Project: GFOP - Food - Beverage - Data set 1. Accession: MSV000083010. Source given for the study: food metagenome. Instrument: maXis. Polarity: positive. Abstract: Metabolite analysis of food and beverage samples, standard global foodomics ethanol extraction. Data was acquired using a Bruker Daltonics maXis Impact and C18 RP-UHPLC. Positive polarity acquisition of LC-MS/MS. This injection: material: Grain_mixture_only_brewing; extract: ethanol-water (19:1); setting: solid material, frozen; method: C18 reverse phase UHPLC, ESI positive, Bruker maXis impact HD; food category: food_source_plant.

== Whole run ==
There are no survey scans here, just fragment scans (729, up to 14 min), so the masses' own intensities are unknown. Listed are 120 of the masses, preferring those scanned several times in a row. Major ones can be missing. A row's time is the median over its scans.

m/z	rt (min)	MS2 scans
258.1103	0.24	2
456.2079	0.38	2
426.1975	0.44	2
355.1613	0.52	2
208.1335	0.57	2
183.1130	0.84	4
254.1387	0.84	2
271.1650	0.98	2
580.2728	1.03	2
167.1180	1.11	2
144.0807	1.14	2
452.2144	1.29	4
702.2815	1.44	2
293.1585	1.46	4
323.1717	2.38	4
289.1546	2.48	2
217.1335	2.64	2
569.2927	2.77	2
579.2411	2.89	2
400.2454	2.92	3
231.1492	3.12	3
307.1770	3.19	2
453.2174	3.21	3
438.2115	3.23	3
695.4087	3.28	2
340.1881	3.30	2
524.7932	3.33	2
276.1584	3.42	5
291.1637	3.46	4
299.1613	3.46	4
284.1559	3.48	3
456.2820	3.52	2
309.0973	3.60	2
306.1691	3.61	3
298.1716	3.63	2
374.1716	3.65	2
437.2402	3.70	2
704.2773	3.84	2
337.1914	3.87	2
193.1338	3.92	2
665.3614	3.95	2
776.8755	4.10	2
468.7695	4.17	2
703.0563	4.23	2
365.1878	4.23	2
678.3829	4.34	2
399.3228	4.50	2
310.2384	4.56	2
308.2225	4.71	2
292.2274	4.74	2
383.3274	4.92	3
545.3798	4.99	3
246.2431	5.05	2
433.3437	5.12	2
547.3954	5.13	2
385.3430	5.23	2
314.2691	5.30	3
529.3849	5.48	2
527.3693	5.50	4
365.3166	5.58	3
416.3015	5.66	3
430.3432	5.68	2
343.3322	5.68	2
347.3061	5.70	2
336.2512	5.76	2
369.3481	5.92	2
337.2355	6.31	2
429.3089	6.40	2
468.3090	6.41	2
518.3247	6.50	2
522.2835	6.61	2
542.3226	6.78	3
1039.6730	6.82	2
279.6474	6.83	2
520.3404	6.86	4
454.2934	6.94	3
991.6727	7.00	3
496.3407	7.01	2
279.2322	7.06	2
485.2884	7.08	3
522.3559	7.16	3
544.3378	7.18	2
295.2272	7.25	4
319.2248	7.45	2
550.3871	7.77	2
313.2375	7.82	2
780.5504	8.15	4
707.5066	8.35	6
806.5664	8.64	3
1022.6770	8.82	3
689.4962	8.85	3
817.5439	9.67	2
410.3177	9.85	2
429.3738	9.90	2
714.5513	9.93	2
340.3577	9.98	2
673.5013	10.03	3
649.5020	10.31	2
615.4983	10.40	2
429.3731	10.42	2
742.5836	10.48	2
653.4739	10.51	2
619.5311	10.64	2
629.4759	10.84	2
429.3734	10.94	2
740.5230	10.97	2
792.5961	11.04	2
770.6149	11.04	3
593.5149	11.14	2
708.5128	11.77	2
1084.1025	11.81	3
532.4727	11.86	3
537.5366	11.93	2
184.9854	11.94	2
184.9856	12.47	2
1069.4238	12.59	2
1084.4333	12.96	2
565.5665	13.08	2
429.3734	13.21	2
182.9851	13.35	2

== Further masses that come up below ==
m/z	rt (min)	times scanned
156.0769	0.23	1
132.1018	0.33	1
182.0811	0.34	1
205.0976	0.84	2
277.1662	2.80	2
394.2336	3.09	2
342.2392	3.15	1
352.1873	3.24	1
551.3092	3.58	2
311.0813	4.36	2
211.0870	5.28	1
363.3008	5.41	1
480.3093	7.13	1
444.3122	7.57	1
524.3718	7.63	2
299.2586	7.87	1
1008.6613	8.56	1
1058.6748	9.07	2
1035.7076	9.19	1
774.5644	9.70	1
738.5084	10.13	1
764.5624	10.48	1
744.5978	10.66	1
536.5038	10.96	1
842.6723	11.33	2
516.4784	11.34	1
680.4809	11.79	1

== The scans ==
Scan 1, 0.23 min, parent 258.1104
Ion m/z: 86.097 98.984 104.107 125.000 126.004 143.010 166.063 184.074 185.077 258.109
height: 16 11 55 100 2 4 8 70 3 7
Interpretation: C8H20NO6P, seen as [M+H]+. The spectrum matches Glycero-3-phosphocholine, C[N+](C)(C)CCOP(=O)([O-])OCC(O)CO (MSI level 2). Class: Lipids and lipid-like molecules > Glycerophospholipids.
Annotated peaks:
- 258.109 C8H21NO6P+ precursor
- 184.074 C5H15NO4P+ phosphocholine head group
- 166.063 C5H13NO3P+ from *P(=O)([O-])OCC[N+](C)(C)C
- 125.000 C2H6O4P+
- 104.107 C5H14NO+ choline
- 98.984 H4O4P+
- 86.097 C5H12N+

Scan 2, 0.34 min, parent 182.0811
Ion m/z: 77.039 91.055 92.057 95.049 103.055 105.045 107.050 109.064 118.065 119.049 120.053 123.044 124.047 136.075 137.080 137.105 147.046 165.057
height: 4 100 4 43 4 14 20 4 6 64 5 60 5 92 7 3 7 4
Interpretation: Putatively Tyrosine (C9H11NO3, [M+H]+): NC(Cc1ccc(O)cc1)C(=O)O. (Organic acids and derivatives / Carboxylic acids and derivatives).
Annotated peaks:
- 136.075 C8H10NO+ tyrosine immonium
- 123.044 C7H7O2+ (loss of C2H5NO)
- 119.049 C8H7O+ (loss of CH5NO2)
- 118.065 C8H8N+ (loss of CH2O2 + H2O)
- 109.064 C7H9O+ from *Cc1ccc(O)cc1
- 107.050 C7H7O+ hydroxybenzyl
- 103.055 C8H7+ (loss of CH5NO3)
- 95.049 C6H7O+ from *c1ccc(O)cc1
- 91.055 C7H7+ benzyl/tropylium
- 77.039 C6H5+ phenyl

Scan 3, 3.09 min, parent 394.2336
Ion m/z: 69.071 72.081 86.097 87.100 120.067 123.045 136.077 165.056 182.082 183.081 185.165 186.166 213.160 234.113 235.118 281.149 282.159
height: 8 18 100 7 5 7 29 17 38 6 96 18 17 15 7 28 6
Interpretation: Tentatively Leu-Val-Tyr, CC(C)CC(N)C(=O)NC(C(=O)NC(Cc1ccc(O)cc1)C(=O)O)C(C)C or a related isomer (C20H31N3O5, [M+H]+). Estimated probability 0.52. Class: Polypeptides.
Annotated peaks:
- 281.149 C14H21N2O4+
- 234.113 C13H16NO3+
- 213.160 C11H21N2O2+
- 185.165 C10H21N2O+
- 183.081 C13H11O+
- 182.082 C9H12NO3+
- 136.077 C8H10NO+
- 123.045 C7H7O2+
- 86.097 C5H12N+
- 72.081 C4H10N+
Possible structures for C20H31N3O5 [M+H]+ (probability):
- Leu-Val-Tyr, CC(C)CC(N)C(=O)NC(C(=O)NC(Cc1ccc(O)cc1)C(=O)O)C(C)C 41%
- Ile-Val-Tyr, CCC(C)C(N)C(=O)NC(C(=O)NC(Cc1ccc(O)cc1)C(=O)O)C(C)C 12%
- not listed 47%

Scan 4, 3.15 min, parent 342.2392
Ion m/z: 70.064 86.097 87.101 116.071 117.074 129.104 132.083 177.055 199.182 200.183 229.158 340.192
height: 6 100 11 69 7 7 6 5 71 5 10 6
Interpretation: Tentatively Ile-Ile-Pro, CCC(C)C(N)C(=O)NC(C(=O)N1CCCC1C(=O)O)C(C)CC or a related isomer (C17H31N3O4, [M+H]+). Estimated probability 0.52. Class: Carboxylic acids and derivatives.
Annotated peaks:
- 229.158 C16H21O+
- 177.055 C10H9O3+
- 116.071 C5H10NO2+
- 86.097 C5H12N+
- 70.064 C4H8N+
Possible structures for C17H31N3O4 [M+H]+ (probability):
- Ile-Ile-Pro, CCC(C)C(N)C(=O)NC(C(=O)N1CCCC1C(=O)O)C(C)CC 25%
- Ile-Leu-Pro, CCC(C)C(N)C(=O)NC(CC(C)C)C(=O)N1CCCC1C(=O)O 8%
- Leu-Ile-Pro, CCC(C)C(NC(=O)C(N)CC(C)C)C(=O)N1CCCC1C(=O)O 5%
- Leu-Leu-Pro, CC(C)CC(N)C(=O)NC(CC(C)C)C(=O)N1CCCC1C(=O)O 5%
- not listed 57%

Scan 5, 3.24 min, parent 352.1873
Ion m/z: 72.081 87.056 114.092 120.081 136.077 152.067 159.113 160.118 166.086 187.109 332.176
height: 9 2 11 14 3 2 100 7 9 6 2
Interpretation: Tentatively Ser-Val-Phe, CC(C)C(NC(=O)C(N)CO)C(=O)NC(Cc1ccccc1)C(=O)O or a related isomer (C17H25N3O5, [M+H]+). Estimated probability 0.55.
Annotated peaks:
- 166.086 C9H12NO2+
- 159.113 C7H15N2O2+
- 120.081 C8H10N+
- 114.092 C6H12NO+
- 72.081 C4H10N+

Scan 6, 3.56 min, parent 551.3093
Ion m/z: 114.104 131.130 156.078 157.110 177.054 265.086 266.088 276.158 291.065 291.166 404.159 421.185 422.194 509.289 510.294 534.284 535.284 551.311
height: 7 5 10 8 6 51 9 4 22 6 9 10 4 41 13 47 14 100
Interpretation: Tentatively Hordatine A, NC(N)=NCCCCNC(=O)C=Cc1ccc2c(c1)C(C(=O)NCCCCN=C(N)N)C(c1ccc(O)cc1)O2 (C28H38N8O4, [M+H]+). Estimated probability 0.65. Class: 2-arylbenzofuran flavonoids.
Annotated peaks:
- 551.311 C28H39N8O4+ precursor
- 534.284 C28H36N7O4+ (loss of NH3)
- 509.289 C27H37N6O4+ (loss of CH2N2)
- 422.194 C21H24N7O3+
- 421.185 C21H23N7O3+•
- 291.065 C18H11O4+
- 265.086 C17H13O3+
- 177.054 C8H7N3O2+•
- 131.130 C5H15N4+
Possible structures for C28H38N8O4 [M+H]+ (probability):
- Hordatine A, NC(N)=NCCCCNC(=O)C=Cc1ccc2c(c1)C(C(=O)NCCCCN=C(N)N)C(c1ccc(O)cc1)O2 65%
- NNC=NCCCCNC(=O)C=Cc1ccc2c(c1)C(C(=O)NCCCCN=CNN)C(c1ccc(O)cc1)O2 4%
- not listed 31%

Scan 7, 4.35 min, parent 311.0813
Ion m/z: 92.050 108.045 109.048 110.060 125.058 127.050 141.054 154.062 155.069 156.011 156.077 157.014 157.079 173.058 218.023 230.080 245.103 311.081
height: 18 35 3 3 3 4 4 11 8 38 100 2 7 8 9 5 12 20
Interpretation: [M+H]+ of C12H14N4O4S, probably Sulfadimethoxine, COc1cc(NS(=O)(=O)c2ccc(N)cc2)nc(OC)n1. Estimated probability 0.79. Class: Benzene and substituted derivatives.
Annotated peaks:
- 311.081 C12H15N4O4S+ precursor
- 245.103 C12H13N4O2+ (loss of H2O2S)
- 218.023 C6H8N3O4S+ from *S(=O)(=O)Nc1cc(OC)nc(OC)n1
- 156.077 C6H10N3O2+ from *Nc1cc(OC)nc(OC)n1
- 156.011 C6H6NO2S+ from *S(=O)(=O)c1ccc(N)cc1
- 154.062 C6H8N3O2+ from *Nc1cc(OC)nc(OC)n1
- 108.045 C6H6NO+
- 92.050 C6H6N+ from *c1ccc(N)cc1
Possible structures for C12H14N4O4S [M+H]+ (probability):
- Sulfadimethoxine, COc1cc(NS(=O)(=O)c2ccc(N)cc2)nc(OC)n1 79%
- sulphamoprine, COc1cc(OC)nc(NS(=O)(=O)c2ccc(N)cc2)n1 9%
- Sulfadoxine, COc1ncnc(NS(=O)(=O)c2ccc(N)cc2)c1OC 5%
- not listed 7%

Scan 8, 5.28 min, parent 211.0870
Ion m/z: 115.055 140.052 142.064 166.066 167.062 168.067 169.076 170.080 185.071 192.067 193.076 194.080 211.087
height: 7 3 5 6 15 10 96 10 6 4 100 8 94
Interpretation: [M+H]+, C13H10N2O, CC(=O)c1nccc2c1[nH]c1ccccc12, 1-acetyl beta carboline [level 2].
Annotated peaks:
- 211.087 C13H11N2O+ precursor
- 193.076 C13H9N2+ (loss of H2O)
- 185.071 C11H9N2O+ (loss of C2H2)
- 169.076 C11H9N2+ (loss of C2H2O)
- 166.066 C12H8N+ (loss of CH3NO)

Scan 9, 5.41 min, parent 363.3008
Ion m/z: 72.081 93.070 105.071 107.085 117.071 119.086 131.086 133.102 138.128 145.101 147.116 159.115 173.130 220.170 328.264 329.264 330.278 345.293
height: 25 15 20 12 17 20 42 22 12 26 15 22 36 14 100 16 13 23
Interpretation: A weak lead: FA 18:4;O amide of putrescine, C22H38N2O2, [M+H]+. Estimated probability 0.77.
Annotated peaks:
- 328.264 C22H34NO+ (loss of H2O + NH3)
- 220.170 C14H22NO+
- 145.101 C11H13+
- 138.128 C9H16N+
- 133.102 C10H13+
- 131.086 C10H11+
- 119.086 C9H11+
- 117.071 C9H9+
- 107.085 C8H11+
- 105.071 C8H9+
- 93.070 C7H9+
- 72.081 C4H10N+

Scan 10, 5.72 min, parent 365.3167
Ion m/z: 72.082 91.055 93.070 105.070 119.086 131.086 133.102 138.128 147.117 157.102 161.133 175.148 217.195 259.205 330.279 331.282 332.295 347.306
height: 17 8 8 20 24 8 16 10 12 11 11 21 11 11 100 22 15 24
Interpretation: A weak lead: FA 18:3;O amide of putrescine, C22H40N2O2, [M+H]+. Estimated probability 0.87.
Annotated peaks:
- 347.306 C22H39N2O+ (loss of H2O)
- 330.279 C22H36NO+ (loss of H2O + NH3)
- 217.195 C16H25+
- 175.148 C13H19+
- 161.133 C12H17+
- 157.102 C12H13+
- 147.117 C11H15+
- 138.128 C9H16N+
- 133.102 C10H13+
- 131.086 C10H11+
- 119.086 C9H11+
- 105.070 C8H9+
- 93.070 C7H9+
- 91.055 C7H7+
- 72.082 C4H10N+

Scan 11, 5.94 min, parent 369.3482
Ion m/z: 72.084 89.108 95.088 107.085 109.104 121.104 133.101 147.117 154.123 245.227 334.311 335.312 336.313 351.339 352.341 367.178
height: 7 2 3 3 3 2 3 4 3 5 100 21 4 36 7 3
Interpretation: A weak lead: FA 18:1;O amide of putrescine, C22H44N2O2, [M+H]+. Estimated probability 0.81.
Annotated peaks:
- 351.339 C22H43N2O+ (loss of H2O)
- 334.311 C22H40NO+ (loss of H2O + NH3)
- 147.117 C11H15+

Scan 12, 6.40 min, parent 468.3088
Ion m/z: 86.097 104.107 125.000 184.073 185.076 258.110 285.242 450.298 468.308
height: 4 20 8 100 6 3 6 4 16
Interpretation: lysophosphatidylcholine; LPC 14:0; C22H46NO7P; [M+H]+. The spectrum gives chain length, not branching or attachment site.
Annotated peaks:
- 468.308 C22H47NO7P+ precursor
- 450.298 C22H45NO6P+ (loss of H2O)
- 285.242 C17H33O3+
- 184.073 C5H15NO4P+
- 125.000 C2H6O4P+
- 104.107 C5H14NO+
- 86.097 C5H12N+

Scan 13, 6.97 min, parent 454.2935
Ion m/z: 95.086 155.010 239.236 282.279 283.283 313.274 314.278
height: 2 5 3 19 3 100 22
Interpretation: Lipid: LPE 16:0 (C21H44NO7P, [M+H]+).
Annotated peaks:
- 313.274 C19H37O3+
- 282.279 C18H36NO+

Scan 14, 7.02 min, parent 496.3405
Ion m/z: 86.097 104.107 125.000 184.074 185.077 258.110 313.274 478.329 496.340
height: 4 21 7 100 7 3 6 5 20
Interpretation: LPC 16:0, C24H50NO7P, [M+H]+; lysophosphatidylcholine by its class-specific fragments. The spectrum gives chain length, not branching or attachment site.
Annotated peaks:
- 496.340 C24H51NO7P+ precursor
- 478.329 C24H49NO6P+ (loss of H2O)
- 313.274 C19H37O3+
- 184.074 C5H15NO4P+
- 125.000 C2H6O4P+
- 104.107 C5H14NO+
- 86.097 C5H12N+

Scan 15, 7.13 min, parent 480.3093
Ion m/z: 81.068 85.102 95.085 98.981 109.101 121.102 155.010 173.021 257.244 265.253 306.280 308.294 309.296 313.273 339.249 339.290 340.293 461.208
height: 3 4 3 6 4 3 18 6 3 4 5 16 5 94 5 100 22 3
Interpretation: LPE 18:1, C23H46NO7P, [M+H]+; lysophosphatidylethanolamine by its class-specific fragments.
Annotated peaks:
- 339.290 C21H39O3+
- 313.273 C19H37O3+
- 308.294 C20H38NO+
- 306.280 C20H36NO+
- 173.021 C3H10O6P+
- 155.010 C3H8O5P+
- 85.102 C6H13+

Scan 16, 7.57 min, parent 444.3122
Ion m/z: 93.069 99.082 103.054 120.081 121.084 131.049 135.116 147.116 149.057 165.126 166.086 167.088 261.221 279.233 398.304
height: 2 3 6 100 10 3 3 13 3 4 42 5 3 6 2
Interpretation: Likely the lipid FA 18:2 amide of tyrosine (C27H41NO4, [M+H]+). Estimated probability 0.83.
Annotated peaks:
- 279.233 C18H31O2+
- 166.086 C9H12NO2+
- 147.116 C11H15+
- 120.081 C8H10N+
- 103.054 C8H7+

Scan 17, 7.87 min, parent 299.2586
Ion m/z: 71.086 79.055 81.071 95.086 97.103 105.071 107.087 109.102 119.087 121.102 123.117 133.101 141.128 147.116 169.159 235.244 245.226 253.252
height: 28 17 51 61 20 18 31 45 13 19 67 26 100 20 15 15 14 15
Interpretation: Tentatively 10-Oxooctadecanoic acid, CCCCCCCCC(=O)CCCCCCCCC(=O)O (C18H34O3, [M+H]+). Estimated probability 0.65.
Annotated peaks:
- 253.252 C17H33O+ (loss of CH2O2)
- 245.226 C18H29+ (loss of 3 H2O)
- 169.159 C11H21O+
- 147.116 C11H15+
- 141.128 C9H17O+
- 133.101 C10H13+
- 123.117 C9H15+
- 121.102 C9H13+
- 109.102 C8H13+
- 105.071 C8H9+
- 95.086 C7H11+
- 79.055 C6H7+
- 71.086 C5H11+
Possible structures for C18H34O3 [M+H]+ (probability):
- 10-Oxooctadecanoic acid, CCCCCCCCC(=O)CCCCCCCCC(=O)O 65%
- not listed 35%

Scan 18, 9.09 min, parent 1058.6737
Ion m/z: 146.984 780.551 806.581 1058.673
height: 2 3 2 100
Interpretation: Tentatively [Ile7]-surfactin, CCC(C)C1NC(=O)C(CC(C)C)NC(=O)C(CC(=O)O)NC(=O)C(C(C)C)NC(=O)C(CC(C)C)NC(=O)C(CC(C)C)NC(=O)C(CCC(=O)O)NC(=O)CC(CCCCCCCCCC(C)C)OC1=O or a related isomer (C53H93N7O13, [M+Na]+). This ion alone may not settle the call. Estimated probability 0.52.

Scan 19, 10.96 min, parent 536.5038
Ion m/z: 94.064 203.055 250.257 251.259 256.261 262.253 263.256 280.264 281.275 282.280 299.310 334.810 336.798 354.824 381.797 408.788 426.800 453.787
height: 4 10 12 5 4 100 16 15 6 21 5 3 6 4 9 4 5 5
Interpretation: A weak lead: Cer 34:2;O2, C34H65NO3, [M+H]+. This ion alone may not settle the call. Estimated probability 0.54.
Annotated peaks:
- 282.280 C18H36NO+
- 280.264 C18H34NO+
- 262.253 C18H32N+

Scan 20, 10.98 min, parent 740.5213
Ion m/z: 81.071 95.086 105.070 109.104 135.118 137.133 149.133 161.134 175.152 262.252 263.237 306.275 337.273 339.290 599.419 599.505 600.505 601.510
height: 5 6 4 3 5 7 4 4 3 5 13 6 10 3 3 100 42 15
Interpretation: Level 3: PE 36:4 | C41H74NO8P | [M+H]+.
Annotated peaks:
- 599.505 C39H67O4+
- 337.273 C21H37O3+
- 263.237 C18H31O+
- 161.134 C12H17+
- 137.133 C10H17+
- 135.118 C10H15+
- 105.070 C8H9+
- 95.086 C7H11+

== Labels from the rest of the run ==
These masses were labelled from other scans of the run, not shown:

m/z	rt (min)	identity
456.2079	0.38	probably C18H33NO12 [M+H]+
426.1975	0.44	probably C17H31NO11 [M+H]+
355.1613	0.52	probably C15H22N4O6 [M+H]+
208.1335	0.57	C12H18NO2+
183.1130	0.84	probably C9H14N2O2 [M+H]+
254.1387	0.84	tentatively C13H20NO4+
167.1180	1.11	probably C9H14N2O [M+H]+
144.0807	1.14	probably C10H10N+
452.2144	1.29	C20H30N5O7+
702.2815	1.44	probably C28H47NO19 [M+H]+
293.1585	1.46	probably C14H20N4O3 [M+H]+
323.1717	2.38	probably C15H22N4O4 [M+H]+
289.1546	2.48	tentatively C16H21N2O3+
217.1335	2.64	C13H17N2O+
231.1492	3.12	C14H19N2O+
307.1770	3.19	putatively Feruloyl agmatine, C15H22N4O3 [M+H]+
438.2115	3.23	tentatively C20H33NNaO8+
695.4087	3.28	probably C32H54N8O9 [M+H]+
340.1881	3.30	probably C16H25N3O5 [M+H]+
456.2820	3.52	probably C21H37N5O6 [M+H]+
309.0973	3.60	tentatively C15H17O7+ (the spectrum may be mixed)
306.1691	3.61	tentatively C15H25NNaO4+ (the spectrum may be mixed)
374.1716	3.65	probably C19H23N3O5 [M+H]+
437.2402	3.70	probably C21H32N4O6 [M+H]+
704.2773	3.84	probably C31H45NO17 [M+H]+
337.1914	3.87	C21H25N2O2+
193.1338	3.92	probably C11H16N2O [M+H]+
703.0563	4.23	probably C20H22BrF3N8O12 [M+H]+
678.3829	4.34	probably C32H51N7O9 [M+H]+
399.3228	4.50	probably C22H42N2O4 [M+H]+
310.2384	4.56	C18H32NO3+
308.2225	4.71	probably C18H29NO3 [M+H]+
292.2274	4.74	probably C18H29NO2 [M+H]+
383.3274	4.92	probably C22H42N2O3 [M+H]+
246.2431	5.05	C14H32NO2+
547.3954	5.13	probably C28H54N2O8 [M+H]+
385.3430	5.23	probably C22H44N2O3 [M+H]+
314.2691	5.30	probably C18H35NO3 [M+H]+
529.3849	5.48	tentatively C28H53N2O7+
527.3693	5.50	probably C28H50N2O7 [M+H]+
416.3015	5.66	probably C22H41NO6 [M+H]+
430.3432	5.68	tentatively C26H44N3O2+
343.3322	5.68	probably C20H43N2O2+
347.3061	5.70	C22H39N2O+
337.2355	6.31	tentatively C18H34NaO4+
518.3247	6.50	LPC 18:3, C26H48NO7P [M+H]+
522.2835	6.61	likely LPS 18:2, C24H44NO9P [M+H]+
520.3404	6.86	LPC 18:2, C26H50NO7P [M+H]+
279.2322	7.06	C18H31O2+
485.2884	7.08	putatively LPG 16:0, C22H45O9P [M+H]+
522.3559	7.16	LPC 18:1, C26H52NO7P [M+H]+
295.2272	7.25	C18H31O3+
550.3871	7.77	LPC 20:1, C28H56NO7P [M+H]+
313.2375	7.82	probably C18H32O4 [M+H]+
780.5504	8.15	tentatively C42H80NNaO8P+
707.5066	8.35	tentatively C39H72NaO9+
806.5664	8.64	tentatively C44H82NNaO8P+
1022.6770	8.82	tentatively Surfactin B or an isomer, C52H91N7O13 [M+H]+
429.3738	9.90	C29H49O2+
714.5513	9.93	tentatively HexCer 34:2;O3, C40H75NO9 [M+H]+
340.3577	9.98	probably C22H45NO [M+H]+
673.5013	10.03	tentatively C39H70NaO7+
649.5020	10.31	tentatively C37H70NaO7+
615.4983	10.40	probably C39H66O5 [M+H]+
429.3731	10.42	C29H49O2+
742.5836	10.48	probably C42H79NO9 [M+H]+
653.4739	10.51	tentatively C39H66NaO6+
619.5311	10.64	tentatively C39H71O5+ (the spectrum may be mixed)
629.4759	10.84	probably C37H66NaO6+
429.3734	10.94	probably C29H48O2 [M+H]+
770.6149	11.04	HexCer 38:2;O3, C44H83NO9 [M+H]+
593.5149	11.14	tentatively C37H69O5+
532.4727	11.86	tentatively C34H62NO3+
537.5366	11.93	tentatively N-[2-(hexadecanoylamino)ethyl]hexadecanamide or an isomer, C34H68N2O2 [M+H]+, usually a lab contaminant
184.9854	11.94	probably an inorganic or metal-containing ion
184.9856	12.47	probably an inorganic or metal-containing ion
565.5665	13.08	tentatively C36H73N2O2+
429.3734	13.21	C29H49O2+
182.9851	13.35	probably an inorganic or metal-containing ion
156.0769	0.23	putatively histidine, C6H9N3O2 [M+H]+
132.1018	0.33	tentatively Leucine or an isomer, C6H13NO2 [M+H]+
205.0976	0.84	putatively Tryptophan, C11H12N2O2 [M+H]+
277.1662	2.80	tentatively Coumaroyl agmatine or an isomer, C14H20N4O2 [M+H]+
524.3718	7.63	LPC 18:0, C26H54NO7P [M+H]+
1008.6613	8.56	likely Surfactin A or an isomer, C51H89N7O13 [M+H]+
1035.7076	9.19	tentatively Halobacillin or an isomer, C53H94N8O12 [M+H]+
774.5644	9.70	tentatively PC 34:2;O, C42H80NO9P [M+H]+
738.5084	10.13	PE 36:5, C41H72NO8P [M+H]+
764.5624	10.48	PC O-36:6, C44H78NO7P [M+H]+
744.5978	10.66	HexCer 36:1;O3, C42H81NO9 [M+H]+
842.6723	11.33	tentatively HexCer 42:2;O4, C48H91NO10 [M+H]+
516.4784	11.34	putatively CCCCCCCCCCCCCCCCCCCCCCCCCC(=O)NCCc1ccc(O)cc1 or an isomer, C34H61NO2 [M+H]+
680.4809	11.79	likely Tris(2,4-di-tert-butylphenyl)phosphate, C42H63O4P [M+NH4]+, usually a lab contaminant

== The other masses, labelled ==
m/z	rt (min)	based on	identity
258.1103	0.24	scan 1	putatively Glycero-3-phosphocholine, C8H20NO6P [M+H]+
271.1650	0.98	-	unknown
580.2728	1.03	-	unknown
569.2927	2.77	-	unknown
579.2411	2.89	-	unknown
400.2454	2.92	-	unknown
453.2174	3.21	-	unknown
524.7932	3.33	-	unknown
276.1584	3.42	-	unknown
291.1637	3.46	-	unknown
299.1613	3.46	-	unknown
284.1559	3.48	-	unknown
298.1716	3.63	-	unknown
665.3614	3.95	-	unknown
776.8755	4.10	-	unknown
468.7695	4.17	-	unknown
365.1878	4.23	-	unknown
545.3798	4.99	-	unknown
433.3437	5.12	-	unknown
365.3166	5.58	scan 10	tentatively FA 18:3;O amide of putrescine, C22H40N2O2 [M+H]+
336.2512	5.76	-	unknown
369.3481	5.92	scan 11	tentatively FA 18:1;O amide of putrescine, C22H44N2O2 [M+H]+
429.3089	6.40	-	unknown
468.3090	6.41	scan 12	LPC 14:0, C22H46NO7P [M+H]+
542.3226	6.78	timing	probably [M+Na]+ of the molecule that gives 520.3404 (LPC 18:2)
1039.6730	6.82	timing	probably [2M+H]+ of the molecule that gives 520.3404 (LPC 18:2)
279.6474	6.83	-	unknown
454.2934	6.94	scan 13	LPE 16:0, C21H44NO7P [M+H]+
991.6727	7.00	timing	probably [2M+H]+ of the molecule that gives 496.3407 (LPC 16:0)
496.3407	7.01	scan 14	LPC 16:0, C24H50NO7P [M+H]+
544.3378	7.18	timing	probably [M+Na]+ of the molecule that gives 522.3559 (LPC 18:1)
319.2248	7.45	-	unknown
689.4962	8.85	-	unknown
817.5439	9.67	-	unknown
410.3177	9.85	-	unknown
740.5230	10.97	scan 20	PE 36:4, C41H74NO8P [M+H]+
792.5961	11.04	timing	probably [M+Na]+ of the molecule that gives 770.6149 (HexCer 38:2;O3)
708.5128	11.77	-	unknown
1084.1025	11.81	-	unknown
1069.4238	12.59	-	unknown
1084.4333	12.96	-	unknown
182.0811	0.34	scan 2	putatively Tyrosine, C9H11NO3 [M+H]+
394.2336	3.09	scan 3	tentatively Leu-Val-Tyr or an isomer, C20H31N3O5 [M+H]+
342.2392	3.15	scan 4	tentatively Ile-Ile-Pro or an isomer, C17H31N3O4 [M+H]+
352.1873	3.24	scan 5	tentatively Ser-Val-Phe or an isomer, C17H25N3O5 [M+H]+
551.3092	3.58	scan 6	tentatively Hordatine A, C28H38N8O4 [M+H]+
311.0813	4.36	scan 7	likely Sulfadimethoxine, C12H14N4O4S [M+H]+, often an added standard
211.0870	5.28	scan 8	putatively 1-acetyl beta carboline, C13H10N2O [M+H]+
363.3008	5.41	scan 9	tentatively FA 18:4;O amide of putrescine, C22H38N2O2 [M+H]+
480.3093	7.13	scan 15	LPE 18:1, C23H46NO7P [M+H]+
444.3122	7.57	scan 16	likely FA 18:2 amide of tyrosine, C27H41NO4 [M+H]+
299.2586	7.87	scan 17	tentatively 10-Oxooctadecanoic acid, C18H34O3 [M+H]+
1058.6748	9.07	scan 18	tentatively [Ile7]-surfactin or an isomer, C53H93N7O13 [M+Na]+
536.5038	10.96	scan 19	tentatively Cer 34:2;O2, C34H65NO3 [M+H]+

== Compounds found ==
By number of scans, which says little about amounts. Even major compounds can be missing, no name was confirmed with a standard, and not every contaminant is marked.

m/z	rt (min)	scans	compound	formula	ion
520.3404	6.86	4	LPC 18:2	C26H50NO7P	[M+H]+
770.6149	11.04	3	HexCer 38:2;O3	C44H83NO9	[M+H]+
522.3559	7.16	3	LPC 18:1	C26H52NO7P	[M+H]+
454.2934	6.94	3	LPE 16:0	C21H44NO7P	[M+H]+
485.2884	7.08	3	putatively LPG 16:0	C22H45O9P	[M+H]+
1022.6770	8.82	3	tentatively Surfactin B or an isomer	C52H91N7O13	[M+H]+
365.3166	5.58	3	tentatively FA 18:3;O amide of putrescine	C22H40N2O2	[M+H]+
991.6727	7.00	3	LPC 16:0	C24H50NO7P	probably [2M+H]+
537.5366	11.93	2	tentatively N-[2-(hexadecanoylamino)ethyl]hexadecanamide or an isomer, usually a lab contaminant	C34H68N2O2	[M+H]+
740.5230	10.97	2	PE 36:4	C41H74NO8P	[M+H]+
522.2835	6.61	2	likely LPS 18:2	C24H44NO9P	[M+H]+
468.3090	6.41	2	LPC 14:0	C22H46NO7P	[M+H]+
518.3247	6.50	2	LPC 18:3	C26H48NO7P	[M+H]+
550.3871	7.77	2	LPC 20:1	C28H56NO7P	[M+H]+
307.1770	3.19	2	putatively Feruloyl agmatine	C15H22N4O3	[M+H]+
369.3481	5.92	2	tentatively FA 18:1;O amide of putrescine	C22H44N2O2	[M+H]+
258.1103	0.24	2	putatively Glycero-3-phosphocholine	C8H20NO6P	[M+H]+
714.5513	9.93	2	tentatively HexCer 34:2;O3	C40H75NO9	[M+H]+
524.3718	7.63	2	LPC 18:0	C26H54NO7P	[M+H]+
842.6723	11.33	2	tentatively HexCer 42:2;O4	C48H91NO10	[M+H]+
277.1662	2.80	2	tentatively Coumaroyl agmatine or an isomer	C14H20N4O2	[M+H]+
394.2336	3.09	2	tentatively Leu-Val-Tyr or an isomer	C20H31N3O5	[M+H]+
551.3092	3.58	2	tentatively Hordatine A	C28H38N8O4	[M+H]+
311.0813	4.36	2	likely Sulfadimethoxine, often an added standard	C12H14N4O4S	[M+H]+
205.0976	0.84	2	putatively Tryptophan	C11H12N2O2	[M+H]+
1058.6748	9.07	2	tentatively [Ile7]-surfactin or an isomer	C53H93N7O13	[M+Na]+
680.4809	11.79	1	likely Tris(2,4-di-tert-butylphenyl)phosphate, usually a lab contaminant	C42H63O4P	[M+NH4]+
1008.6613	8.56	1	likely Surfactin A or an isomer	C51H89N7O13	[M+H]+
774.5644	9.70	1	tentatively PC 34:2;O	C42H80NO9P	[M+H]+
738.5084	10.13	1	PE 36:5	C41H72NO8P	[M+H]+
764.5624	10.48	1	PC O-36:6	C44H78NO7P	[M+H]+
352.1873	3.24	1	tentatively Ser-Val-Phe or an isomer	C17H25N3O5	[M+H]+
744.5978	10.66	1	HexCer 36:1;O3	C42H81NO9	[M+H]+
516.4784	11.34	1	putatively CCCCCCCCCCCCCCCCCCCCCCCCCC(=O)NCCc1ccc(O)cc1 or an isomer	C34H61NO2	[M+H]+
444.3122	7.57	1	likely FA 18:2 amide of tyrosine	C27H41NO4	[M+H]+
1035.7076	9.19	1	tentatively Halobacillin or an isomer	C53H94N8O12	[M+H]+
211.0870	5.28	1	putatively 1-acetyl beta carboline	C13H10N2O	[M+H]+
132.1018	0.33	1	tentatively Leucine or an isomer	C6H13NO2	[M+H]+
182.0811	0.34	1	putatively Tyrosine	C9H11NO3	[M+H]+
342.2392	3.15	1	tentatively Ile-Ile-Pro or an isomer	C17H31N3O4	[M+H]+
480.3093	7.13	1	LPE 18:1	C23H46NO7P	[M+H]+
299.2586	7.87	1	tentatively 10-Oxooctadecanoic acid	C18H34O3	[M+H]+
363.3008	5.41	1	tentatively FA 18:4;O amide of putrescine	C22H38N2O2	[M+H]+
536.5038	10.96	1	tentatively Cer 34:2;O2	C34H65NO3	[M+H]+
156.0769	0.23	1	putatively histidine	C6H9N3O2	[M+H]+